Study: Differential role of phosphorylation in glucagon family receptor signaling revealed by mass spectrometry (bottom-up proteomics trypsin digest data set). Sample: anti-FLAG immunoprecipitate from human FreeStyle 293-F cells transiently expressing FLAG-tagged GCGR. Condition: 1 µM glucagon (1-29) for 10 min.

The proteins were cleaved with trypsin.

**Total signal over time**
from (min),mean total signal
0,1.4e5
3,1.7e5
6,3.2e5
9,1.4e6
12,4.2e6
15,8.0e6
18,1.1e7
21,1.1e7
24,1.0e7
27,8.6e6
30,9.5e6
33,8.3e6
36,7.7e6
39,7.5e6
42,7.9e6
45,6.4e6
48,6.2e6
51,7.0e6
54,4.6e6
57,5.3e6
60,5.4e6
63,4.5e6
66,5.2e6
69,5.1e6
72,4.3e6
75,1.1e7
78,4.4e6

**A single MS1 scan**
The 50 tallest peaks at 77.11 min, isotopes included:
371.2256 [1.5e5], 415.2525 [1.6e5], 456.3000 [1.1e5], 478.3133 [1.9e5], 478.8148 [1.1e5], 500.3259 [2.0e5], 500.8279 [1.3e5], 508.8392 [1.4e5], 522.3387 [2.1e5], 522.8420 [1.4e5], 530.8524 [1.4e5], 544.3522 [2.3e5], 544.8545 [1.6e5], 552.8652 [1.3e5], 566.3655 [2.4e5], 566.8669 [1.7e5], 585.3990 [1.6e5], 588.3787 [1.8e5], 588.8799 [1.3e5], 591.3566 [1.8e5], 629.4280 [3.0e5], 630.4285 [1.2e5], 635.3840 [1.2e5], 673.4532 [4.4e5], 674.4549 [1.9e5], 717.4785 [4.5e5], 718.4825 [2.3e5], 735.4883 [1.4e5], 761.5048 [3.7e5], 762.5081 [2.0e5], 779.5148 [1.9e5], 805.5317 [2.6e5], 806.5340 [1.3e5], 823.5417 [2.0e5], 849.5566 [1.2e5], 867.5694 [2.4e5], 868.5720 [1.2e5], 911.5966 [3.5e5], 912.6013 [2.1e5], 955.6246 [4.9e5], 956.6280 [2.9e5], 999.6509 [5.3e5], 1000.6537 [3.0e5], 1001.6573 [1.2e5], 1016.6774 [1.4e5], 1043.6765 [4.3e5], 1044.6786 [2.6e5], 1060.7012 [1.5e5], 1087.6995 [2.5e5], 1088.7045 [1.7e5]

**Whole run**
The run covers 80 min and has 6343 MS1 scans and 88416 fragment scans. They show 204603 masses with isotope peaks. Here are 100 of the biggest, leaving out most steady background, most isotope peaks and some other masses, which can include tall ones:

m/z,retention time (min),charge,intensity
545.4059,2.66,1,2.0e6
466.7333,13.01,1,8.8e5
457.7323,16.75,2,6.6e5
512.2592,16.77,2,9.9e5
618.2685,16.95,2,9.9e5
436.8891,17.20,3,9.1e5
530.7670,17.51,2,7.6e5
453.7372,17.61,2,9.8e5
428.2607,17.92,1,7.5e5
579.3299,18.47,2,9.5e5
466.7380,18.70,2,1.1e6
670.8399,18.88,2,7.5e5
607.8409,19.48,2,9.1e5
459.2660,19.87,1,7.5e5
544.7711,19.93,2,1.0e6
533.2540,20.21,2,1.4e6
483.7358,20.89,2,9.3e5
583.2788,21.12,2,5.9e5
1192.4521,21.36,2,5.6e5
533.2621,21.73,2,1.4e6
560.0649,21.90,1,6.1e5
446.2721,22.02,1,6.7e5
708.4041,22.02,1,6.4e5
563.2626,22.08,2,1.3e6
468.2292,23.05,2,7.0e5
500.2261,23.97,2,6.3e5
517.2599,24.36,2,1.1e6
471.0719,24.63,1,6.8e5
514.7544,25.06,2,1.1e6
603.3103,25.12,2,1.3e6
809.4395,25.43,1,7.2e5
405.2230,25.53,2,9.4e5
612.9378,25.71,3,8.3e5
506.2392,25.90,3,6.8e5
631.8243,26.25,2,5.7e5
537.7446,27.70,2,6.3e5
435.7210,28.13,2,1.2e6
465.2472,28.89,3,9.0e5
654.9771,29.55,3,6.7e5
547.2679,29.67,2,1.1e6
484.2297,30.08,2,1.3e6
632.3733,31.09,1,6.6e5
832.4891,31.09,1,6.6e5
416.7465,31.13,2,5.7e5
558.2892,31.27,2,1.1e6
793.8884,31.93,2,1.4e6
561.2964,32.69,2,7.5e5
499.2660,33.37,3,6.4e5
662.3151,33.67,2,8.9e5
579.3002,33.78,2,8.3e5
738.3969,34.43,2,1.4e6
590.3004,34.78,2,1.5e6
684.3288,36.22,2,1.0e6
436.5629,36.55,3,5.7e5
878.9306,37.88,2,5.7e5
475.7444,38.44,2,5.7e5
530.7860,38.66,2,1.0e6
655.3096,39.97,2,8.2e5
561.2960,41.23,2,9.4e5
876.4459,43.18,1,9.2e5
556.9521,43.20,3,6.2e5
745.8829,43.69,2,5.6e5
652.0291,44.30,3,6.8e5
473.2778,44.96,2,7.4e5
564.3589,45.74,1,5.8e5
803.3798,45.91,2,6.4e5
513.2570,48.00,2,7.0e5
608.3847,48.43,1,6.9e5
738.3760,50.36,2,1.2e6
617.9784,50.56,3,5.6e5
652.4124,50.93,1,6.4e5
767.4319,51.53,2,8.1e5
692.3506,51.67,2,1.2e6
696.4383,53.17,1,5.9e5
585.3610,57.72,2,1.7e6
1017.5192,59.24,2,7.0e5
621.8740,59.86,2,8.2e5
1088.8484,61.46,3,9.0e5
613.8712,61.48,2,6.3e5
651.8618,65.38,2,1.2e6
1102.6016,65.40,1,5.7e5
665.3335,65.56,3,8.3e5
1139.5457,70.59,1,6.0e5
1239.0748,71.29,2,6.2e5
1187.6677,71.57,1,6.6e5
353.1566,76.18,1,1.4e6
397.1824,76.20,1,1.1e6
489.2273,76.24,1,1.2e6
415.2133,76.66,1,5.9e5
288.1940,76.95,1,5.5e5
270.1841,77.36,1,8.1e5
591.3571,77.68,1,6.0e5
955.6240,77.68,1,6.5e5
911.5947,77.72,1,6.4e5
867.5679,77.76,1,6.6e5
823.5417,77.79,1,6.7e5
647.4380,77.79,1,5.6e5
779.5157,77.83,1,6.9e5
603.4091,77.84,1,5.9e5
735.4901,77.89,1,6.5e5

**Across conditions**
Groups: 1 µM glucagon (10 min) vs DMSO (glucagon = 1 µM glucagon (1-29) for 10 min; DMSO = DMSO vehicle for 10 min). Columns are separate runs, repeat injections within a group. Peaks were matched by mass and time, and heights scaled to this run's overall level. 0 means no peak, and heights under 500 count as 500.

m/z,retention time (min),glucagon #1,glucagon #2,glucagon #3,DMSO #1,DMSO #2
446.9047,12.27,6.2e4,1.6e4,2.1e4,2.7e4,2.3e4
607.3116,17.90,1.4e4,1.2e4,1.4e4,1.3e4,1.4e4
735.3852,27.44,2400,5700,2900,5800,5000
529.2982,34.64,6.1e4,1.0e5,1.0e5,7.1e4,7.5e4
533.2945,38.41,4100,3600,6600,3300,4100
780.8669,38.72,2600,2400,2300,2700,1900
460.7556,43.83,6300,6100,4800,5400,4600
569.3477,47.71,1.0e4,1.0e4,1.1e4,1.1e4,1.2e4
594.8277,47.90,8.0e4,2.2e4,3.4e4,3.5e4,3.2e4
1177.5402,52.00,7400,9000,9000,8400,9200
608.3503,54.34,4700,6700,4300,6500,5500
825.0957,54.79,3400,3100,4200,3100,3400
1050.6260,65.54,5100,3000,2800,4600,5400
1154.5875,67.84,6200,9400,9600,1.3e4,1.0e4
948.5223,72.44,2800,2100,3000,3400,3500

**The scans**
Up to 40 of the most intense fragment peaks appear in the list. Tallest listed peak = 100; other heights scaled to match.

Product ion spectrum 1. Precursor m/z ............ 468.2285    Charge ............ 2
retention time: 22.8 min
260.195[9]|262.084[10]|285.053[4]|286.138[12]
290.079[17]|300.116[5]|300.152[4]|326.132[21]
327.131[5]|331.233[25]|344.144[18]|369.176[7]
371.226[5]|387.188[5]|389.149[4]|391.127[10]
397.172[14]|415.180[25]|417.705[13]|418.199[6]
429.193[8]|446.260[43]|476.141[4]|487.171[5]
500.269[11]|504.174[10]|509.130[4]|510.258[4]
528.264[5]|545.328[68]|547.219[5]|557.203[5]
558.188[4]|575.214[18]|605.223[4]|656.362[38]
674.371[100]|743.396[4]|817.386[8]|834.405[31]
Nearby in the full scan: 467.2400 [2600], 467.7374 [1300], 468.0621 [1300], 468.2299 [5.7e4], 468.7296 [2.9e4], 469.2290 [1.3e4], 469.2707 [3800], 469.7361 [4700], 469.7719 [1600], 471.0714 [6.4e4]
Candidates:
#1 TC[+57.0215]EVDALK - 0.99
Assignments:
260.195[9] (y2)|262.084[10] (b2)|285.053[4] (unknown)|286.138[12] (internal VDA)
290.079[17] (internal C[+57.0215]E)|300.116[5] (unknown)|300.152[4] (unknown)|326.132[21] (internal EVD-18)
327.131[5] (unknown)|331.233[25] (y3)|344.144[18] (internal EVD)|369.176[7] (unknown)
371.226[5] (unknown)|387.188[5] (unknown)|389.149[4] (internal C[+57.0215]EV)|391.127[10] (b3)
397.172[14] (unknown)|415.180[25] (internal EVDA)|417.705[13] (y7^2)|418.199[6] (unknown)
429.193[8] (unknown)|446.260[43] (y4)|476.141[4] (unknown)|487.171[5] (unknown)
500.269[11] (unknown)|504.174[10] (internal C[+57.0215]EVD)|509.130[4] (unknown)|510.258[4] (unknown)
528.264[5] (unknown)|545.328[68] (y5)|547.219[5] (unknown)|557.203[5] (unknown)
558.188[4] (unknown)|575.214[18] (unknown)|605.223[4] (b5)|656.362[38] (y6-18)
674.371[100] (y6)|743.396[4] (unknown)|817.386[8] (unknown)|834.405[31] (y7)

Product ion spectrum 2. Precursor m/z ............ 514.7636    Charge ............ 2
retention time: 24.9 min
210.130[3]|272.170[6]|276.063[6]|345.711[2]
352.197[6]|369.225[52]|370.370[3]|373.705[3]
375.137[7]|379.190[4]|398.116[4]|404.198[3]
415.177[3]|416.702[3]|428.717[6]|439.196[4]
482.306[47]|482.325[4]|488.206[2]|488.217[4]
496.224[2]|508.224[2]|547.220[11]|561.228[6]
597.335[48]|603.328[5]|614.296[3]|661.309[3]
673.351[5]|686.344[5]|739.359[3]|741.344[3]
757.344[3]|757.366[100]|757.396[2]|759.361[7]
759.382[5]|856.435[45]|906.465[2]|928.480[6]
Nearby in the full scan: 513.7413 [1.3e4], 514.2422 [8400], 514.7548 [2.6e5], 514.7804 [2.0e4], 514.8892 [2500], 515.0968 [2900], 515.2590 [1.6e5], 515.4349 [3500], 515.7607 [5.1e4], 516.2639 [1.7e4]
Candidates:
#1 TAVC[+57.0215]DIPPR - 0.99
Assignments:
210.130[3] (unknown)|272.170[6] (y2)|276.063[6] (internal C[+57.0215]D)|345.711[2] (unknown)
352.197[6] (y3-17)|369.225[52] (y3)|370.370[3] (unknown)|373.705[3] (unknown)
375.137[7] (unknown)|379.190[4] (y6^2)|398.116[4] (unknown)|404.198[3] (unknown)
415.177[3] (unknown)|416.702[3] (unknown)|428.717[6] (y7^2)|439.196[4] (unknown)
482.306[47] (y4)|482.325[4] (unknown)|488.206[2] (unknown)|488.217[4] (internal VC[+57.0215]DI)
496.224[2] (unknown)|508.224[2] (unknown)|547.220[11] (b5)|561.228[6] (unknown)
597.335[48] (y5)|603.328[5] (unknown)|614.296[3] (unknown)|661.309[3] (unknown)
673.351[5] (unknown)|686.344[5] (unknown)|739.359[3] (y6-18)|741.344[3] (unknown)
757.344[3] (b7)|757.366[100] (y6)|757.396[2] (unknown)|759.361[7] (unknown)
759.382[5] (unknown)|856.435[45] (y7)|906.465[2] (unknown)|928.480[6] (unknown)

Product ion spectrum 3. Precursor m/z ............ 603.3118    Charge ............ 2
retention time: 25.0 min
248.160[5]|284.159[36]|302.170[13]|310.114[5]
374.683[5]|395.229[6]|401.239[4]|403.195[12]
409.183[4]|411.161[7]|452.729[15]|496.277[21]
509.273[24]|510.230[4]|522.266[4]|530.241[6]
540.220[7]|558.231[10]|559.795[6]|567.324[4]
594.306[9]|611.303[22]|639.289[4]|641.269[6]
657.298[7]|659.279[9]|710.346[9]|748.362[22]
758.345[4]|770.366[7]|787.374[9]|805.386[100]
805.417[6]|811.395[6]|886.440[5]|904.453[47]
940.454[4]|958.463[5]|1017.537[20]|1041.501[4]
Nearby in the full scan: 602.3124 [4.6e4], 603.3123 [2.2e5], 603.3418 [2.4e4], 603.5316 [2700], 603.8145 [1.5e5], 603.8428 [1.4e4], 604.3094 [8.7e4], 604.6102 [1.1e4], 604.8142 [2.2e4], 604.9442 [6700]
Candidates:
#1 STLVGHDTFTK - 0.99
Assignments:
248.160[5] (y2)|284.159[36] (b3-18)|302.170[13] (b3)|310.114[5] (internal GHD)
374.683[5] (y6^2)|395.229[6] (y3)|401.239[4] (b4)|403.195[12] (y7^2)
409.183[4] (internal VGHD)|411.161[7] (internal GHDT)|452.729[15] (y8^2)|496.277[21] (y4)
509.273[24] (y9^2)|510.230[4] (unknown)|522.266[4] (unknown)|530.241[6] (unknown)
540.220[7] (unknown)|558.231[10] (unknown)|559.795[6] (y10^2)|567.324[4] (unknown)
594.306[9] (precursor-18^2)|611.303[22] (y5)|639.289[4] (unknown)|641.269[6] (unknown)
657.298[7] (unknown)|659.279[9] (unknown)|710.346[9] (b7)|748.362[22] (y6)
758.345[4] (unknown)|770.366[7] (unknown)|787.374[9] (y7-18)|805.386[100] (y7)
805.417[6] (unknown)|811.395[6] (b8)|886.440[5] (y8-18)|904.453[47] (y8)
940.454[4] (b9-18)|958.463[5] (b9)|1017.537[20] (y9)|1041.501[4] (b10-18)

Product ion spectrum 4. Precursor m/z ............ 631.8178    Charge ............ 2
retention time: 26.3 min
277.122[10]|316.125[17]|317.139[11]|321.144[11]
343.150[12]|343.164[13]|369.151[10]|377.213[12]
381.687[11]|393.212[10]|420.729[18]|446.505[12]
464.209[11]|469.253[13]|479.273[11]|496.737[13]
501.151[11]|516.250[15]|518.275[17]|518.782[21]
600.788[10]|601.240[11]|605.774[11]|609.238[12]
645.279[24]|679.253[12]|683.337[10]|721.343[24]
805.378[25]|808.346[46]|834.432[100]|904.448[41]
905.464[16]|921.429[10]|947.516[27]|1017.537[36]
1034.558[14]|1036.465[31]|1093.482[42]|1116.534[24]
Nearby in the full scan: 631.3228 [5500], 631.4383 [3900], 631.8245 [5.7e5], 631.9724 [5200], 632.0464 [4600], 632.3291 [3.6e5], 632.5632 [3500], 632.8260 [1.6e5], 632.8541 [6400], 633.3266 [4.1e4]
Candidates:
#1 SNNIINETTTR - 0.90
Assignments:
277.122[10] (unknown)|316.125[17] (b3)|317.139[11] (unknown)|321.144[11] (unknown)
343.150[12] (unknown)|343.164[13] (unknown)|369.151[10] (unknown)|377.213[12] (y3)
381.687[11] (unknown)|393.212[10] (unknown)|420.729[18] (unknown)|446.505[12] (unknown)
464.209[11] (unknown)|469.253[13] (unknown)|479.273[11] (unknown)|496.737[13] (unknown)
501.151[11] (unknown)|516.250[15] (unknown)|518.275[17] (unknown)|518.782[21] (unknown)
600.788[10] (unknown)|601.240[11] (unknown)|605.774[11] (unknown)|609.238[12] (unknown)
645.279[24] (unknown)|679.253[12] (unknown)|683.337[10] (unknown)|721.343[24] (y6)
805.378[25] (unknown)|808.346[46] (unknown)|834.432[100] (y7)|904.448[41] (unknown)
905.464[16] (unknown)|921.429[10] (unknown)|947.516[27] (y8)|1017.537[36] (unknown)
1034.558[14] (unknown)|1036.465[31] (unknown)|1093.482[42] (unknown)|1116.534[24] (unknown)

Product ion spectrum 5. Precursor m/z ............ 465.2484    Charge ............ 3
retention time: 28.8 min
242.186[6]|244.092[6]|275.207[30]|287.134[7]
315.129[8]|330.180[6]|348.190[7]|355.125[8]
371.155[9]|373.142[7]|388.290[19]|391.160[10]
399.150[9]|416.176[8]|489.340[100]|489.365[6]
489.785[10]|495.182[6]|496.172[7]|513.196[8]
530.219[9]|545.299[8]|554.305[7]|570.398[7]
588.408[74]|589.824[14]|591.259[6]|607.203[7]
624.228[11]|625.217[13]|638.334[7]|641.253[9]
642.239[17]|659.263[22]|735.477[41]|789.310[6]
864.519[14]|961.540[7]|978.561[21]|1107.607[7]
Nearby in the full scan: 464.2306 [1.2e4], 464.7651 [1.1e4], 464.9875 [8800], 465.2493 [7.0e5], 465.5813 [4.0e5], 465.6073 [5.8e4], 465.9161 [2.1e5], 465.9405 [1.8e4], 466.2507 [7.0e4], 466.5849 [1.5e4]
Candidates:
#1 TNAENEFVTIKK - 0.99
Assignments:
242.186[6] (internal IK)|244.092[6] (internal EN)|275.207[30] (y2)|287.134[7] (b3)
315.129[8] (internal NAE)|330.180[6] (internal FVT-18)|348.190[7] (internal FVT)|355.125[8] (unknown)
371.155[9] (unknown)|373.142[7] (unknown)|388.290[19] (y3)|391.160[10] (internal NEF)
399.150[9] (b4-17)|416.176[8] (b4)|489.340[100] (y4)|489.365[6] (unknown)
489.785[10] (y8^2)|495.182[6] (unknown)|496.172[7] (unknown)|513.196[8] (b5-17)
530.219[9] (b5)|545.299[8] (y9-18^2)|554.305[7] (y9^2)|570.398[7] (y5-18)
588.408[74] (y5)|589.824[14] (y10^2)|591.259[6] (unknown)|607.203[7] (unknown)
624.228[11] (unknown)|625.217[13] (unknown)|638.334[7] (y11-17^2)|641.253[9] (b6-18)
642.239[17] (b6-17)|659.263[22] (b6)|735.477[41] (y6)|789.310[6] (b7-17)
864.519[14] (y7)|961.540[7] (y8-17)|978.561[21] (y8)|1107.607[7] (y9)

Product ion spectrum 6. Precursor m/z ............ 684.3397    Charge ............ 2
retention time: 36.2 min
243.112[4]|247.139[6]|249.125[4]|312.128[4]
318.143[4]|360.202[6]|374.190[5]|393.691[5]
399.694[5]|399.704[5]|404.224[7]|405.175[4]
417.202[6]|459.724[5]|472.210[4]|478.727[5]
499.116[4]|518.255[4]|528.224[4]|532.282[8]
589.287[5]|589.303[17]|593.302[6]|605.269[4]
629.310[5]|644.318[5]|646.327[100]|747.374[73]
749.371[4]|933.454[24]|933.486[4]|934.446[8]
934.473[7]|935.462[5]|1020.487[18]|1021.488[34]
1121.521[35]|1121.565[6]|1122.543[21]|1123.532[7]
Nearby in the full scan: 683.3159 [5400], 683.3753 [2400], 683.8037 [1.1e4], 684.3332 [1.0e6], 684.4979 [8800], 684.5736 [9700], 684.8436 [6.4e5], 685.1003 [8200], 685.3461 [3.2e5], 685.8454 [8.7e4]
Candidates:
#1 VFTSWTGGGAAASR - 0.99
Assignments:
243.112[4] (unknown)|247.139[6] (b2)|249.125[4] (internal FT)|312.128[4] (unknown)
318.143[4] (unknown)|360.202[6] (unknown)|374.190[5] (y9^2)|393.691[5] (unknown)
399.694[5] (unknown)|399.704[5] (unknown)|404.224[7] (y4)|405.175[4] (unknown)
417.202[6] (unknown)|459.724[5] (unknown)|472.210[4] (unknown)|478.727[5] (unknown)
499.116[4] (unknown)|518.255[4] (unknown)|528.224[4] (unknown)|532.282[8] (y6)
589.287[5] (unknown)|589.303[17] (y7)|593.302[6] (unknown)|605.269[4] (unknown)
629.310[5] (unknown)|644.318[5] (unknown)|646.327[100] (y8)|747.374[73] (y9)
749.371[4] (unknown)|933.454[24] (y10)|933.486[4] (unknown)|934.446[8] (unknown)
934.473[7] (unknown)|935.462[5] (unknown)|1020.487[18] (y11)|1021.488[34] (unknown)
1121.521[35] (y12)|1121.565[6] (unknown)|1122.543[21] (unknown)|1123.532[7] (unknown)

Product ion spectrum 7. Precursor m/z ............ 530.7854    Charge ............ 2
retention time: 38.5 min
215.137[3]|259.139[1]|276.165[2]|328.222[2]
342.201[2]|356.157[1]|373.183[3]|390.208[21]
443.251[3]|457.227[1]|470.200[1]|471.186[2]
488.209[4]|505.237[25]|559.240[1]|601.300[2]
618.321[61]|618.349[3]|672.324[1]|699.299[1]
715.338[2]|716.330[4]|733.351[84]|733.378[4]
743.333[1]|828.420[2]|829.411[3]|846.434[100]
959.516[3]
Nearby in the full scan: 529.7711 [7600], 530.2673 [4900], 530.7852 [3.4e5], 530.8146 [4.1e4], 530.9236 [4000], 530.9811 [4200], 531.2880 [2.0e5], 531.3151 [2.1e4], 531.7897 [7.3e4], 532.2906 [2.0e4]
Candidates:
#1 TLLDIDNTR - 0.99
Assignments:
215.137[3] (b2)|259.139[1] (y2-17)|276.165[2] (y2)|328.222[2] (b3)
342.201[2] (internal LLD)|356.157[1] (unknown)|373.183[3] (y3-17)|390.208[21] (y3)
443.251[3] (b4)|457.227[1] (internal LDID)|470.200[1] (unknown)|471.186[2] (unknown)
488.209[4] (y4-17)|505.237[25] (y4)|559.240[1] (unknown)|601.300[2] (y5-17)
618.321[61] (y5)|618.349[3] (unknown)|672.324[1] (unknown)|699.299[1] (unknown)
715.338[2] (y6-18)|716.330[4] (y6-17)|733.351[84] (y6)|733.378[4] (unknown)
743.333[1] (unknown)|828.420[2] (y7-18)|829.411[3] (y7-17)|846.434[100] (y7)
959.516[3] (y8)

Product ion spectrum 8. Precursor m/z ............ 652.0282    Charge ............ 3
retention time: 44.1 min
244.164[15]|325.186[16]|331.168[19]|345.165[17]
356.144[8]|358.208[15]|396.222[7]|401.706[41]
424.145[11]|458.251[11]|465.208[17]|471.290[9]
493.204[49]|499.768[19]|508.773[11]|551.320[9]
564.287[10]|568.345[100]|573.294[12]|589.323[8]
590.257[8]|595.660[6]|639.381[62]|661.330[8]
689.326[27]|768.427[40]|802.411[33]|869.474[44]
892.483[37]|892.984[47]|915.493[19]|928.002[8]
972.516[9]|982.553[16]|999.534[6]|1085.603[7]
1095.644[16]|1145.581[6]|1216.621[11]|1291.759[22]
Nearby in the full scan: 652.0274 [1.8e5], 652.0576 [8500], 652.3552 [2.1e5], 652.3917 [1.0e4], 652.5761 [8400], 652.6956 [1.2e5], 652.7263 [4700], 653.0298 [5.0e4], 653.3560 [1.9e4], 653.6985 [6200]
Candidates:
#1 VAPEEHPVLLTEAPLNPK - 0.95
Assignments:
244.164[15] (y2)|325.186[16] (internal PLN)|331.168[19] (unknown)|345.165[17] (unknown)
356.144[8] (internal PEE)|358.208[15] (y3)|396.222[7] (internal APLN)|401.706[41] (unknown)
424.145[11] (unknown)|458.251[11] (unknown)|465.208[17] (unknown)|471.290[9] (y4)
493.204[49] (internal PEEH)|499.768[19] (unknown)|508.773[11] (unknown)|551.320[9] (y5-17)
564.287[10] (unknown)|568.345[100] (y5)|573.294[12] (unknown)|589.323[8] (unknown)
590.257[8] (internal PEEHP)|595.660[6] (unknown)|639.381[62] (y6)|661.330[8] (unknown)
689.326[27] (internal PEEHPV)|768.427[40] (y7)|802.411[33] (unknown)|869.474[44] (y8)
892.483[37] (y16^2)|892.984[47] (y16^2 M+1)|915.493[19] (unknown)|928.002[8] (y17^2)
972.516[9] (b9)|982.553[16] (y9)|999.534[6] (unknown)|1085.603[7] (b10)
1095.644[16] (y10)|1145.581[6] (unknown)|1216.621[11] (unknown)|1291.759[22] (y12)

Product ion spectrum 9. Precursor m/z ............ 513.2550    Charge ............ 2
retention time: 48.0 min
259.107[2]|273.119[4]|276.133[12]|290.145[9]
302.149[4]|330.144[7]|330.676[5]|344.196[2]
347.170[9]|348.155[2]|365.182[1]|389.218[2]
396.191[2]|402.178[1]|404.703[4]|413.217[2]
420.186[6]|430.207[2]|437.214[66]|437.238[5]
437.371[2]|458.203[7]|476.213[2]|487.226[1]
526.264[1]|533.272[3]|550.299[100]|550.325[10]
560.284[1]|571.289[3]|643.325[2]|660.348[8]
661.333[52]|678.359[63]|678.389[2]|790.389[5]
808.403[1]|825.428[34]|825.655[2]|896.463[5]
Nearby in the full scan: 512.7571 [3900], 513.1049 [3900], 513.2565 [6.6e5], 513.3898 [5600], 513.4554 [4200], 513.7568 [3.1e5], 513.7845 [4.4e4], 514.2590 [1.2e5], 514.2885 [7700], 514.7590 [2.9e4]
Candidates:
#1 EAFQLFDR - 0.99
Assignments:
259.107[2] (unknown)|273.119[4] (y2-17)|276.133[12] (internal FQ)|290.145[9] (y2)
302.149[4] (unknown)|330.144[7] (b3-18)|330.676[5] (y5-18^2)|344.196[2] (unknown)
347.170[9] (internal AFQ)|348.155[2] (b3)|365.182[1] (unknown)|389.218[2] (internal FQL)
396.191[2] (unknown)|402.178[1] (unknown)|404.703[4] (y6-17^2)|413.217[2] (y6^2)
420.186[6] (y3-17)|430.207[2] (unknown)|437.214[66] (y3)|437.238[5] (unknown)
437.371[2] (unknown)|458.203[7] (b4-18)|476.213[2] (b4)|487.226[1] (unknown)
526.264[1] (unknown)|533.272[3] (y4-17)|550.299[100] (y4)|550.325[10] (unknown)
560.284[1] (unknown)|571.289[3] (b5-18)|643.325[2] (unknown)|660.348[8] (y5-18)
661.333[52] (y5-17)|678.359[63] (y5)|678.389[2] (unknown)|790.389[5] (unknown)
808.403[1] (y6-17)|825.428[34] (y6)|825.655[2] (unknown)|896.463[5] (y7)

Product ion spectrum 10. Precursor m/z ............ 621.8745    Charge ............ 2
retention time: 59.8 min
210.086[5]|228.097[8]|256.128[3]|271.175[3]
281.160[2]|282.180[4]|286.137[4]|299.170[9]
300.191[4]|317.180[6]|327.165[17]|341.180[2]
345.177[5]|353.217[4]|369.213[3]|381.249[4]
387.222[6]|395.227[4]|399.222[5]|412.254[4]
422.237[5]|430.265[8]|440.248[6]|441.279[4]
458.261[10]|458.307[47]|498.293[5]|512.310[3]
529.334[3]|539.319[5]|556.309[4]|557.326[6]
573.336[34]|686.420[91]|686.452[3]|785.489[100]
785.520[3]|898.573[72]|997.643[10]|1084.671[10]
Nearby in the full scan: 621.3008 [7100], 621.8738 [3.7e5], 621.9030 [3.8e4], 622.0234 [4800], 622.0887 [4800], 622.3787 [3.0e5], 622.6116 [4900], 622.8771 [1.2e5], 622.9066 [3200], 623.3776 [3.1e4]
Candidates:
#1 ASSVLVIDGLLR - 0.99
Assignments:
210.086[5] (unknown)|228.097[8] (b3-18)|256.128[3] (unknown)|271.175[3] (y2-17)
281.160[2] (unknown)|282.180[4] (internal SVL-18)|286.137[4] (internal IDG)|299.170[9] (unknown)
300.191[4] (internal SVL)|317.180[6] (a4)|327.165[17] (b4-18)|341.180[2] (unknown)
345.177[5] (b4)|353.217[4] (unknown)|369.213[3] (unknown)|381.249[4] (unknown)
387.222[6] (internal SSVL)|395.227[4] (unknown)|399.222[5] (internal IDGL)|412.254[4] (unknown)
422.237[5] (unknown)|430.265[8] (a5)|440.248[6] (b5-18)|441.279[4] (y4-17)
458.261[10] (b5)|458.307[47] (y4)|498.293[5] (unknown)|512.310[3] (unknown)
529.334[3] (a6)|539.319[5] (b6-18)|556.309[4] (y5-17)|557.326[6] (b6)
573.336[34] (y5)|686.420[91] (y6)|686.452[3] (unknown)|785.489[100] (y7)
785.520[3] (unknown)|898.573[72] (y8)|997.643[10] (y9)|1084.671[10] (y10)

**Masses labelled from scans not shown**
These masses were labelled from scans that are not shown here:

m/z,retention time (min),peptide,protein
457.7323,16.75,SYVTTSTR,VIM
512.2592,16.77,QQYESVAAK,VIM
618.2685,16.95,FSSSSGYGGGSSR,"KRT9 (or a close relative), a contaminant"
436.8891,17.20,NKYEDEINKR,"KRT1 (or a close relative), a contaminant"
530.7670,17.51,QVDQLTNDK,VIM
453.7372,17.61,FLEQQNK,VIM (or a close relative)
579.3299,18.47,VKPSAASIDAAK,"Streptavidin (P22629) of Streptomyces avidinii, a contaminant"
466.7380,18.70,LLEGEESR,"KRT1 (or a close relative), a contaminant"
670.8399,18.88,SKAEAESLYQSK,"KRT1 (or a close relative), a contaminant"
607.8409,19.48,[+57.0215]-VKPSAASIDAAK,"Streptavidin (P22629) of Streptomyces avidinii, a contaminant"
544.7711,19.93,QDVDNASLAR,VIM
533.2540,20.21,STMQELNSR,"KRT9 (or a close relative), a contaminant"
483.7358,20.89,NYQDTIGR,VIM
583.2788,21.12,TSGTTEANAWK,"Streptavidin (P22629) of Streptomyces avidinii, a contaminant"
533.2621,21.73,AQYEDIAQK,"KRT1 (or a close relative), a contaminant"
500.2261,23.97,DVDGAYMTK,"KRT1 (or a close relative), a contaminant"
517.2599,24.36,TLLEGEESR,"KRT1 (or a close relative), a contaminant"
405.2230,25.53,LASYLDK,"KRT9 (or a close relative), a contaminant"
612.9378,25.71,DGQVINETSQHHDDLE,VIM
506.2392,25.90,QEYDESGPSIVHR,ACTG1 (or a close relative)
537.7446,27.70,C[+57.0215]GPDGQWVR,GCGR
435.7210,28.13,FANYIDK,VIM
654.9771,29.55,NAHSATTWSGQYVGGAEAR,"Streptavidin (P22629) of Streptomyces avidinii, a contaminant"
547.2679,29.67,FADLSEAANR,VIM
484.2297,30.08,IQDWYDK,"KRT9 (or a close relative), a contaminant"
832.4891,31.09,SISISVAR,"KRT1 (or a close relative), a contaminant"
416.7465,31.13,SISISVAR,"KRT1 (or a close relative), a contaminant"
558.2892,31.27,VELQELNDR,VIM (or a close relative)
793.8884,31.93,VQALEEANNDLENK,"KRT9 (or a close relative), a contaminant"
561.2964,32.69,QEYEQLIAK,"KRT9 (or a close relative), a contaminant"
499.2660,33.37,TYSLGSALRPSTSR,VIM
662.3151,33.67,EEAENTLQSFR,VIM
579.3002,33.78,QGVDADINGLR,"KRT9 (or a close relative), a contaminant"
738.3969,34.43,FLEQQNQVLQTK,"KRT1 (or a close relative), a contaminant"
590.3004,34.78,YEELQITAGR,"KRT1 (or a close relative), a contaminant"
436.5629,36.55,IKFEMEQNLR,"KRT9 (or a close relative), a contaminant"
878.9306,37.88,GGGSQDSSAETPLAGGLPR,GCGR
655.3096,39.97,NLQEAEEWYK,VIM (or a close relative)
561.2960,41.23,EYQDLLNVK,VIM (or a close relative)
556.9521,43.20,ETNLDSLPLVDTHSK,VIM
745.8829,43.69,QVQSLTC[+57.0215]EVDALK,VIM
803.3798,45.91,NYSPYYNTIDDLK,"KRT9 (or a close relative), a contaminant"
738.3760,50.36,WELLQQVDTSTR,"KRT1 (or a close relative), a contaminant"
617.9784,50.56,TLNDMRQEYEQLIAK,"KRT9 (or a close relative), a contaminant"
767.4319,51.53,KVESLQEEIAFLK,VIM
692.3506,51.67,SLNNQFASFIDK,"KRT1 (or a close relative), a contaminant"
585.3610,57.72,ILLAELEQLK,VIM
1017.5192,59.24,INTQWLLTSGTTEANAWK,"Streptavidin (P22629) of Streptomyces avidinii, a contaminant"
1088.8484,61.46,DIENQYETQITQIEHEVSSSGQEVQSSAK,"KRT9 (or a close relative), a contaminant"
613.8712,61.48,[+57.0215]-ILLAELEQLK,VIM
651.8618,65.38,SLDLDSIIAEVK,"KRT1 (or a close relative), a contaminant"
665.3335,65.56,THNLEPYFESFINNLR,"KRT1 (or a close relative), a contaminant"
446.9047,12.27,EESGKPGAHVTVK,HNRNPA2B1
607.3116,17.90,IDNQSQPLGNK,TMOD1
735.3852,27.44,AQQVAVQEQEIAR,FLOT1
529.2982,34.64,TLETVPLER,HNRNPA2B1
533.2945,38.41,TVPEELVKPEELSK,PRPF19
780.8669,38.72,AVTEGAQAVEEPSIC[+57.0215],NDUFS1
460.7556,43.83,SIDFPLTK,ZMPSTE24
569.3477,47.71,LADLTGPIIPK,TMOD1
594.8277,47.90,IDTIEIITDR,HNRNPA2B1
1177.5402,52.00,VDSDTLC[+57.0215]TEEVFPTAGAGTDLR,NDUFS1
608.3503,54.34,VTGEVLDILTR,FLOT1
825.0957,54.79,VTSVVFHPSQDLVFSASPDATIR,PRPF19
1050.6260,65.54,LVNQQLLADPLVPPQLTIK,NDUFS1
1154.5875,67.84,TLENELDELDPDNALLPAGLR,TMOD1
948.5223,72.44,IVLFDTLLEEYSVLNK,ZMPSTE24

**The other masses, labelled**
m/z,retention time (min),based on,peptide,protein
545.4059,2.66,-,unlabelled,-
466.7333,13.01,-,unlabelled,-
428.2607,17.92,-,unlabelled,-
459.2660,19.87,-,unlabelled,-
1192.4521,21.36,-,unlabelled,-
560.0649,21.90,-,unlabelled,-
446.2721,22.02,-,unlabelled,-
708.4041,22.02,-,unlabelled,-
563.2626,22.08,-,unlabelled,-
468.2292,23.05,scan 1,TC[+57.0215]EVDALK,VIM
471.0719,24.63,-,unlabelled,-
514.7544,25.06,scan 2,TAVC[+57.0215]DIPPR,TUBB (or a close relative)
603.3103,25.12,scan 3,STLVGHDTFTK,"Streptavidin (P22629) of Streptomyces avidinii, a contaminant"
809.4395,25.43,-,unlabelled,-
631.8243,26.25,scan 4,SNNIINETTTR,SMC4
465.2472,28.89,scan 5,TNAENEFVTIKK,"KRT1 (or a close relative), a contaminant"
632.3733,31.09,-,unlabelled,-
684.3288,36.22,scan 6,VFTSWTGGGAAASR,"Protease 1 (P15636) of Achromobacter lyticus, a contaminant"
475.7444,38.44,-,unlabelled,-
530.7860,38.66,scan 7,TLLDIDNTR,"KRT9 (or a close relative), a contaminant"
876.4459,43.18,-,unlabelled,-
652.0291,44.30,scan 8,VAPEEHPVLLTEAPLNPK,ACTG1 (or a close relative)
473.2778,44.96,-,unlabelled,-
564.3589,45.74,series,"likely a PEG-type polymer or detergent, one of a series 44.026 Da apart in neutral mass",-
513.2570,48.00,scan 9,EAFQLFDR,MYL6
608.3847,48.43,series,"likely a PEG-type polymer or detergent, one of a series 44.026 Da apart in neutral mass",-
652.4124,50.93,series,"likely a PEG-type polymer or detergent, one of a series 44.026 Da apart in neutral mass",-
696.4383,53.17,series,"likely a PEG-type polymer or detergent, one of a series 44.026 Da apart in neutral mass",-
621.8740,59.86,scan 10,ASSVLVIDGLLR,GCGR
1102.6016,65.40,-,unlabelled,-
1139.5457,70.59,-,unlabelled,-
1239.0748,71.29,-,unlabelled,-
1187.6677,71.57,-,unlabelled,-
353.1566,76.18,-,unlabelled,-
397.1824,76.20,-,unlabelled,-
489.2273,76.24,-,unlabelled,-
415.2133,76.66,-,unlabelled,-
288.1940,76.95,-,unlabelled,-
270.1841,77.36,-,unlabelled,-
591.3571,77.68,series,"likely a PEG-type polymer or detergent, one of a series 44.026 Da apart in neutral mass",-
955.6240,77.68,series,"likely a PEG-type polymer or detergent, one of a series 44.026 Da apart in neutral mass",-
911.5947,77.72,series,"likely a PEG-type polymer or detergent, one of a series 44.026 Da apart in neutral mass",-
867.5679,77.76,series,"likely a PEG-type polymer or detergent, one of a series 44.026 Da apart in neutral mass",-
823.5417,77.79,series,"likely a PEG-type polymer or detergent, one of a series 44.026 Da apart in neutral mass",-
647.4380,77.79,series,"likely a PEG-type polymer or detergent, one of a series 44.026 Da apart in neutral mass",-
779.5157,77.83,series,"likely a PEG-type polymer or detergent, one of a series 44.026 Da apart in neutral mass",-
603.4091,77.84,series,"likely a PEG-type polymer or detergent, one of a series 44.026 Da apart in neutral mass",-
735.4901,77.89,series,"likely a PEG-type polymer or detergent, one of a series 44.026 Da apart in neutral mass",-

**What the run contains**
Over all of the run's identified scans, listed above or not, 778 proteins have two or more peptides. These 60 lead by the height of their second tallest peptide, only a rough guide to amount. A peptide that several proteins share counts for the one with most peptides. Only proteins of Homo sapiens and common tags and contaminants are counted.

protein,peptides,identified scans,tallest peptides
"Keratin, type I cytoskeletal 9 (KRT9, P35527), a common contaminant",120,896,1.4e6 1.4e6 1.3e6
"Keratin, type II cytoskeletal 1 (KRT1, P04264), a common contaminant",126,783,1.5e6 1.4e6 1.4e6
"Vimentin (VIM, P08670)",119,826,1.7e6 1.2e6 1.1e6
"Streptavidin (P22629, Streptomyces avidinii), a common contaminant",59,480,1.3e6 9.5e5 7.0e5
"Actin, cytoplasmic 2 (ACTG1, P63261)",89,454,1.0e6 8.8e5 6.8e5
"Myosin light polypeptide 6 (MYL6, P60660)",26,171,7.1e5 7.0e5 4.9e5
"Glucagon receptor (GCGR, P47871)",55,320,8.2e5 6.3e5 5.7e5
"Myosin-9 (MYH9, P35579)",276,1650,5.3e5 4.8e5 4.6e5
"Protease 1 (P15636, Achromobacter lyticus), a common contaminant",55,333,1.0e6 4.8e5 3.5e5
"Myosin regulatory light chain 12A (MYL12A, P19105)",30,240,5.1e5 4.6e5 4.2e5
"Hornerin (HRNR, Q86YZ3), a common contaminant",68,292,4.3e5 4.3e5 2.7e5
"Calmodulin-1 (CALM1, P0DP23)",10,39,5.8e5 3.5e5 1.8e5
"Small ribosomal subunit protein uS11 (RPS14, P62263)",9,19,5.1e5 2.9e5 3.6e4
"Tubulin alpha-1B chain (TUBA1B, P68363) (or a close relative)",67,304,2.9e5 2.8e5 2.6e5
"Keratin, type II cytoskeletal 5 (KRT5, P13647), a common contaminant",39,99,2.6e5 2.4e5 1.9e5
"Tropomyosin alpha-4 chain (TPM4, P67936)",30,117,2.9e5 2.3e5 2.0e5
"Isoform 2 of Tropomyosin alpha-3 chain (TPM3, P06753-2)",19,81,5.8e5 2.3e5 1.9e5
"Tubulin beta chain (TUBB, P07437)",77,385,1.1e6 2.2e5 1.4e5
"Keratin, type I cytoskeletal 14 (KRT14, P02533), a common contaminant",38,120,2.8e5 2.2e5 2.0e5
"Heat shock 70 kDa protein 1A (HSPA1A, P0DMV8)",71,268,2.1e5 1.9e5 1.8e5
"Dihydrolipoyllysine-residue acetyltransferase component of pyruvate dehydrogenase complex, mitochondrial (DLAT, P10515)",39,180,2.2e5 1.8e5 1.4e5
"Myosin-10 (MYH10, P35580)",157,613,2.9e5 1.5e5 1.4e5
"ADP/ATP translocase 2 (SLC25A5, P05141)",26,70,3.0e5 1.2e5 8.6e4
"Histone H2AX (H2AX, P16104) (or a close relative)",14,43,1.4e5 1.2e5 5.3e4
"Mitochondrial adenyl nucleotide antiporter SLC25A24 (SLC25A24, Q6NUK1)",7,10,1.4e5 1.2e5 7000
"Desmoplakin (DSP, P15924)",150,332,1.3e5 1.1e5 5.9e4
"Lipoamide acyltransferase component of branched-chain alpha-keto acid dehydrogenase complex, mitochondrial (DBT, P11182)",35,144,1.3e5 1.1e5 9.2e4
"Elongation factor 1-alpha 1 (EEF1A1, P68104) (or a close relative)",30,79,2.3e5 9.2e4 8.2e4
"Small ribosomal subunit protein eS25 (RPS25, P62851)",4,19,1.0e5 9.0e4 7.7e4
"Histone H1.4 (H1-4, P10412)",4,15,1.2e5 8.6e4 5.1e4
"Small ribosomal subunit protein eS19 (RPS19, P39019)",11,32,9.0e4 8.3e4 5.5e4
"Calmodulin-like protein 5 (CALML5, Q9NZT1), a common contaminant",7,30,2.2e5 8.3e4 7.0e4
"Heterogeneous nuclear ribonucleoproteins C1/C2 (HNRNPC, P07910)",24,77,1.3e5 7.9e4 6.8e4
"Small ribosomal subunit protein uS13 (RPS18, P62269)",11,40,1.2e5 7.8e4 5.3e4
"Dihydrolipoyllysine-residue succinyltransferase component of 2-oxoglutarate dehydrogenase complex, mitochondrial (DLST, P36957)",17,61,8.2e4 7.5e4 5.4e4
"Heterogeneous nuclear ribonucleoproteins A2/B1 (HNRNPA2B1, P22626)",18,56,8.0e4 7.3e4 6.2e4
"Fatty acid-binding protein 5 (FABP5, Q01469)",8,27,8.6e4 7.1e4 4.9e4
"Methylcrotonoyl-CoA carboxylase beta chain, mitochondrial (MCCC2, Q9HCC0)",57,198,1.3e5 7.0e4 6.2e4
"Histone H2B type 3-B (H2BC26, Q8N257) (or a close relative)",6,25,1.7e5 7.0e4 1.9e4
"Keratin, type II cytoskeletal 8 (KRT8, P05787)",32,77,7.2e4 6.5e4 6.0e4
"Junction plakoglobin (JUP, P14923)",39,104,8.8e4 6.4e4 3.8e4
"Keratin, type I cytoskeletal 18 (KRT18, P05783)",38,79,9.3e5 6.4e4 6.1e4
"Keratin, type I cytoskeletal 10 (KRT10, P13645), a common contaminant",24,69,2.5e5 6.3e4 4.5e4
"Ubiquitin-ribosomal protein eL40 fusion protein (UBA52, P62987)",5,25,7.4e4 6.3e4 5.7e4
"Trypsin (P00761, Sus scrofa), a common contaminant",6,17,3.7e5 6.3e4 6.2e4
"Heterogeneous nuclear ribonucleoprotein A1 (HNRNPA1, P09651) (or a close relative)",23,53,6.3e4 5.7e4 4.8e4
"Small ribosomal subunit protein uS3 (RPS3, P23396)",19,52,7.8e4 5.5e4 5.1e4
"14-3-3 protein zeta/delta (YWHAZ, P63104)",4,5,7.6e4 5.5e4 5800
"Protein transport protein Sec61 subunit alpha isoform 1 (SEC61A1, P61619)",16,42,5.1e4 5.1e4 3.9e4
"Enhancer of rudimentary homolog (ERH, P84090)",6,22,8.3e4 5.1e4 3.2e4
"Serine/arginine-rich splicing factor 1 (SRSF1, Q07955)",14,56,5.8e4 5.0e4 3.7e4
"Sarcoplasmic/endoplasmic reticulum calcium ATPase 2 (ATP2A2, P16615)",55,136,5.2e4 4.9e4 4.5e4
"Nucleolin (NCL, P19338)",25,65,4.9e4 4.9e4 3.6e4
"Keratin, type I cytoskeletal 17 (KRT17, Q04695), a common contaminant",6,10,3.3e5 4.8e4 3.1e4
"ATP synthase F(1) complex subunit alpha, mitochondrial (ATP5F1A, P25705)",26,71,5.3e4 4.5e4 4.3e4
"Myosin light chain 6B (MYL6B, P14649)",12,35,4.9e4 4.5e4 2.4e4
"Tropomyosin alpha-1 chain (TPM1, P09493)",11,44,1.2e5 4.3e4 2.4e4
"Large ribosomal subunit protein eL13 (RPL13, P26373)",8,18,4.4e4 4.3e4 4.1e4
"Stalled ribosome sensor GCN1 (GCN1, Q92616)",48,76,5.9e4 4.2e4 1.7e4
"Keratin, type I cytoskeletal 16 (KRT16, P08779), a common contaminant",18,45,4.6e4 4.2e4 4.0e4

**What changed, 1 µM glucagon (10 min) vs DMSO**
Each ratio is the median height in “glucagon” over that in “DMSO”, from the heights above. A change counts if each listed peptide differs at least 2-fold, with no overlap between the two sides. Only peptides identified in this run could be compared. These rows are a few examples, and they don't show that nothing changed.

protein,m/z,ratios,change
"Pre-mRNA-processing factor 19 (PRPF19, Q9UMS4)","533.2945, 825.0957","1.1, 1",no clear change
"NADH-ubiquinone oxidoreductase 75 kDa subunit, mitochondrial (NDUFS1, P28331)","1177.5402, 1050.6260, 780.8669","1, 0.6, 1",no clear change
"CAAX prenyl protease 1 homolog (ZMPSTE24, O75844)","460.7556, 948.5223","1.2, 0.81",no clear change
"Heterogeneous nuclear ribonucleoproteins A2/B1 (HNRNPA2B1, P22626)","594.8277, 446.9047, 529.2982","1, 0.84, 1.4",no clear change
"Tropomodulin-1 (TMOD1, P28289)","607.3116, 569.3477, 1154.5875","1, 0.87, 0.82",no clear change
"Flotillin-1 (FLOT1, O75955)","608.3503, 735.3852","0.78, 0.54",no clear change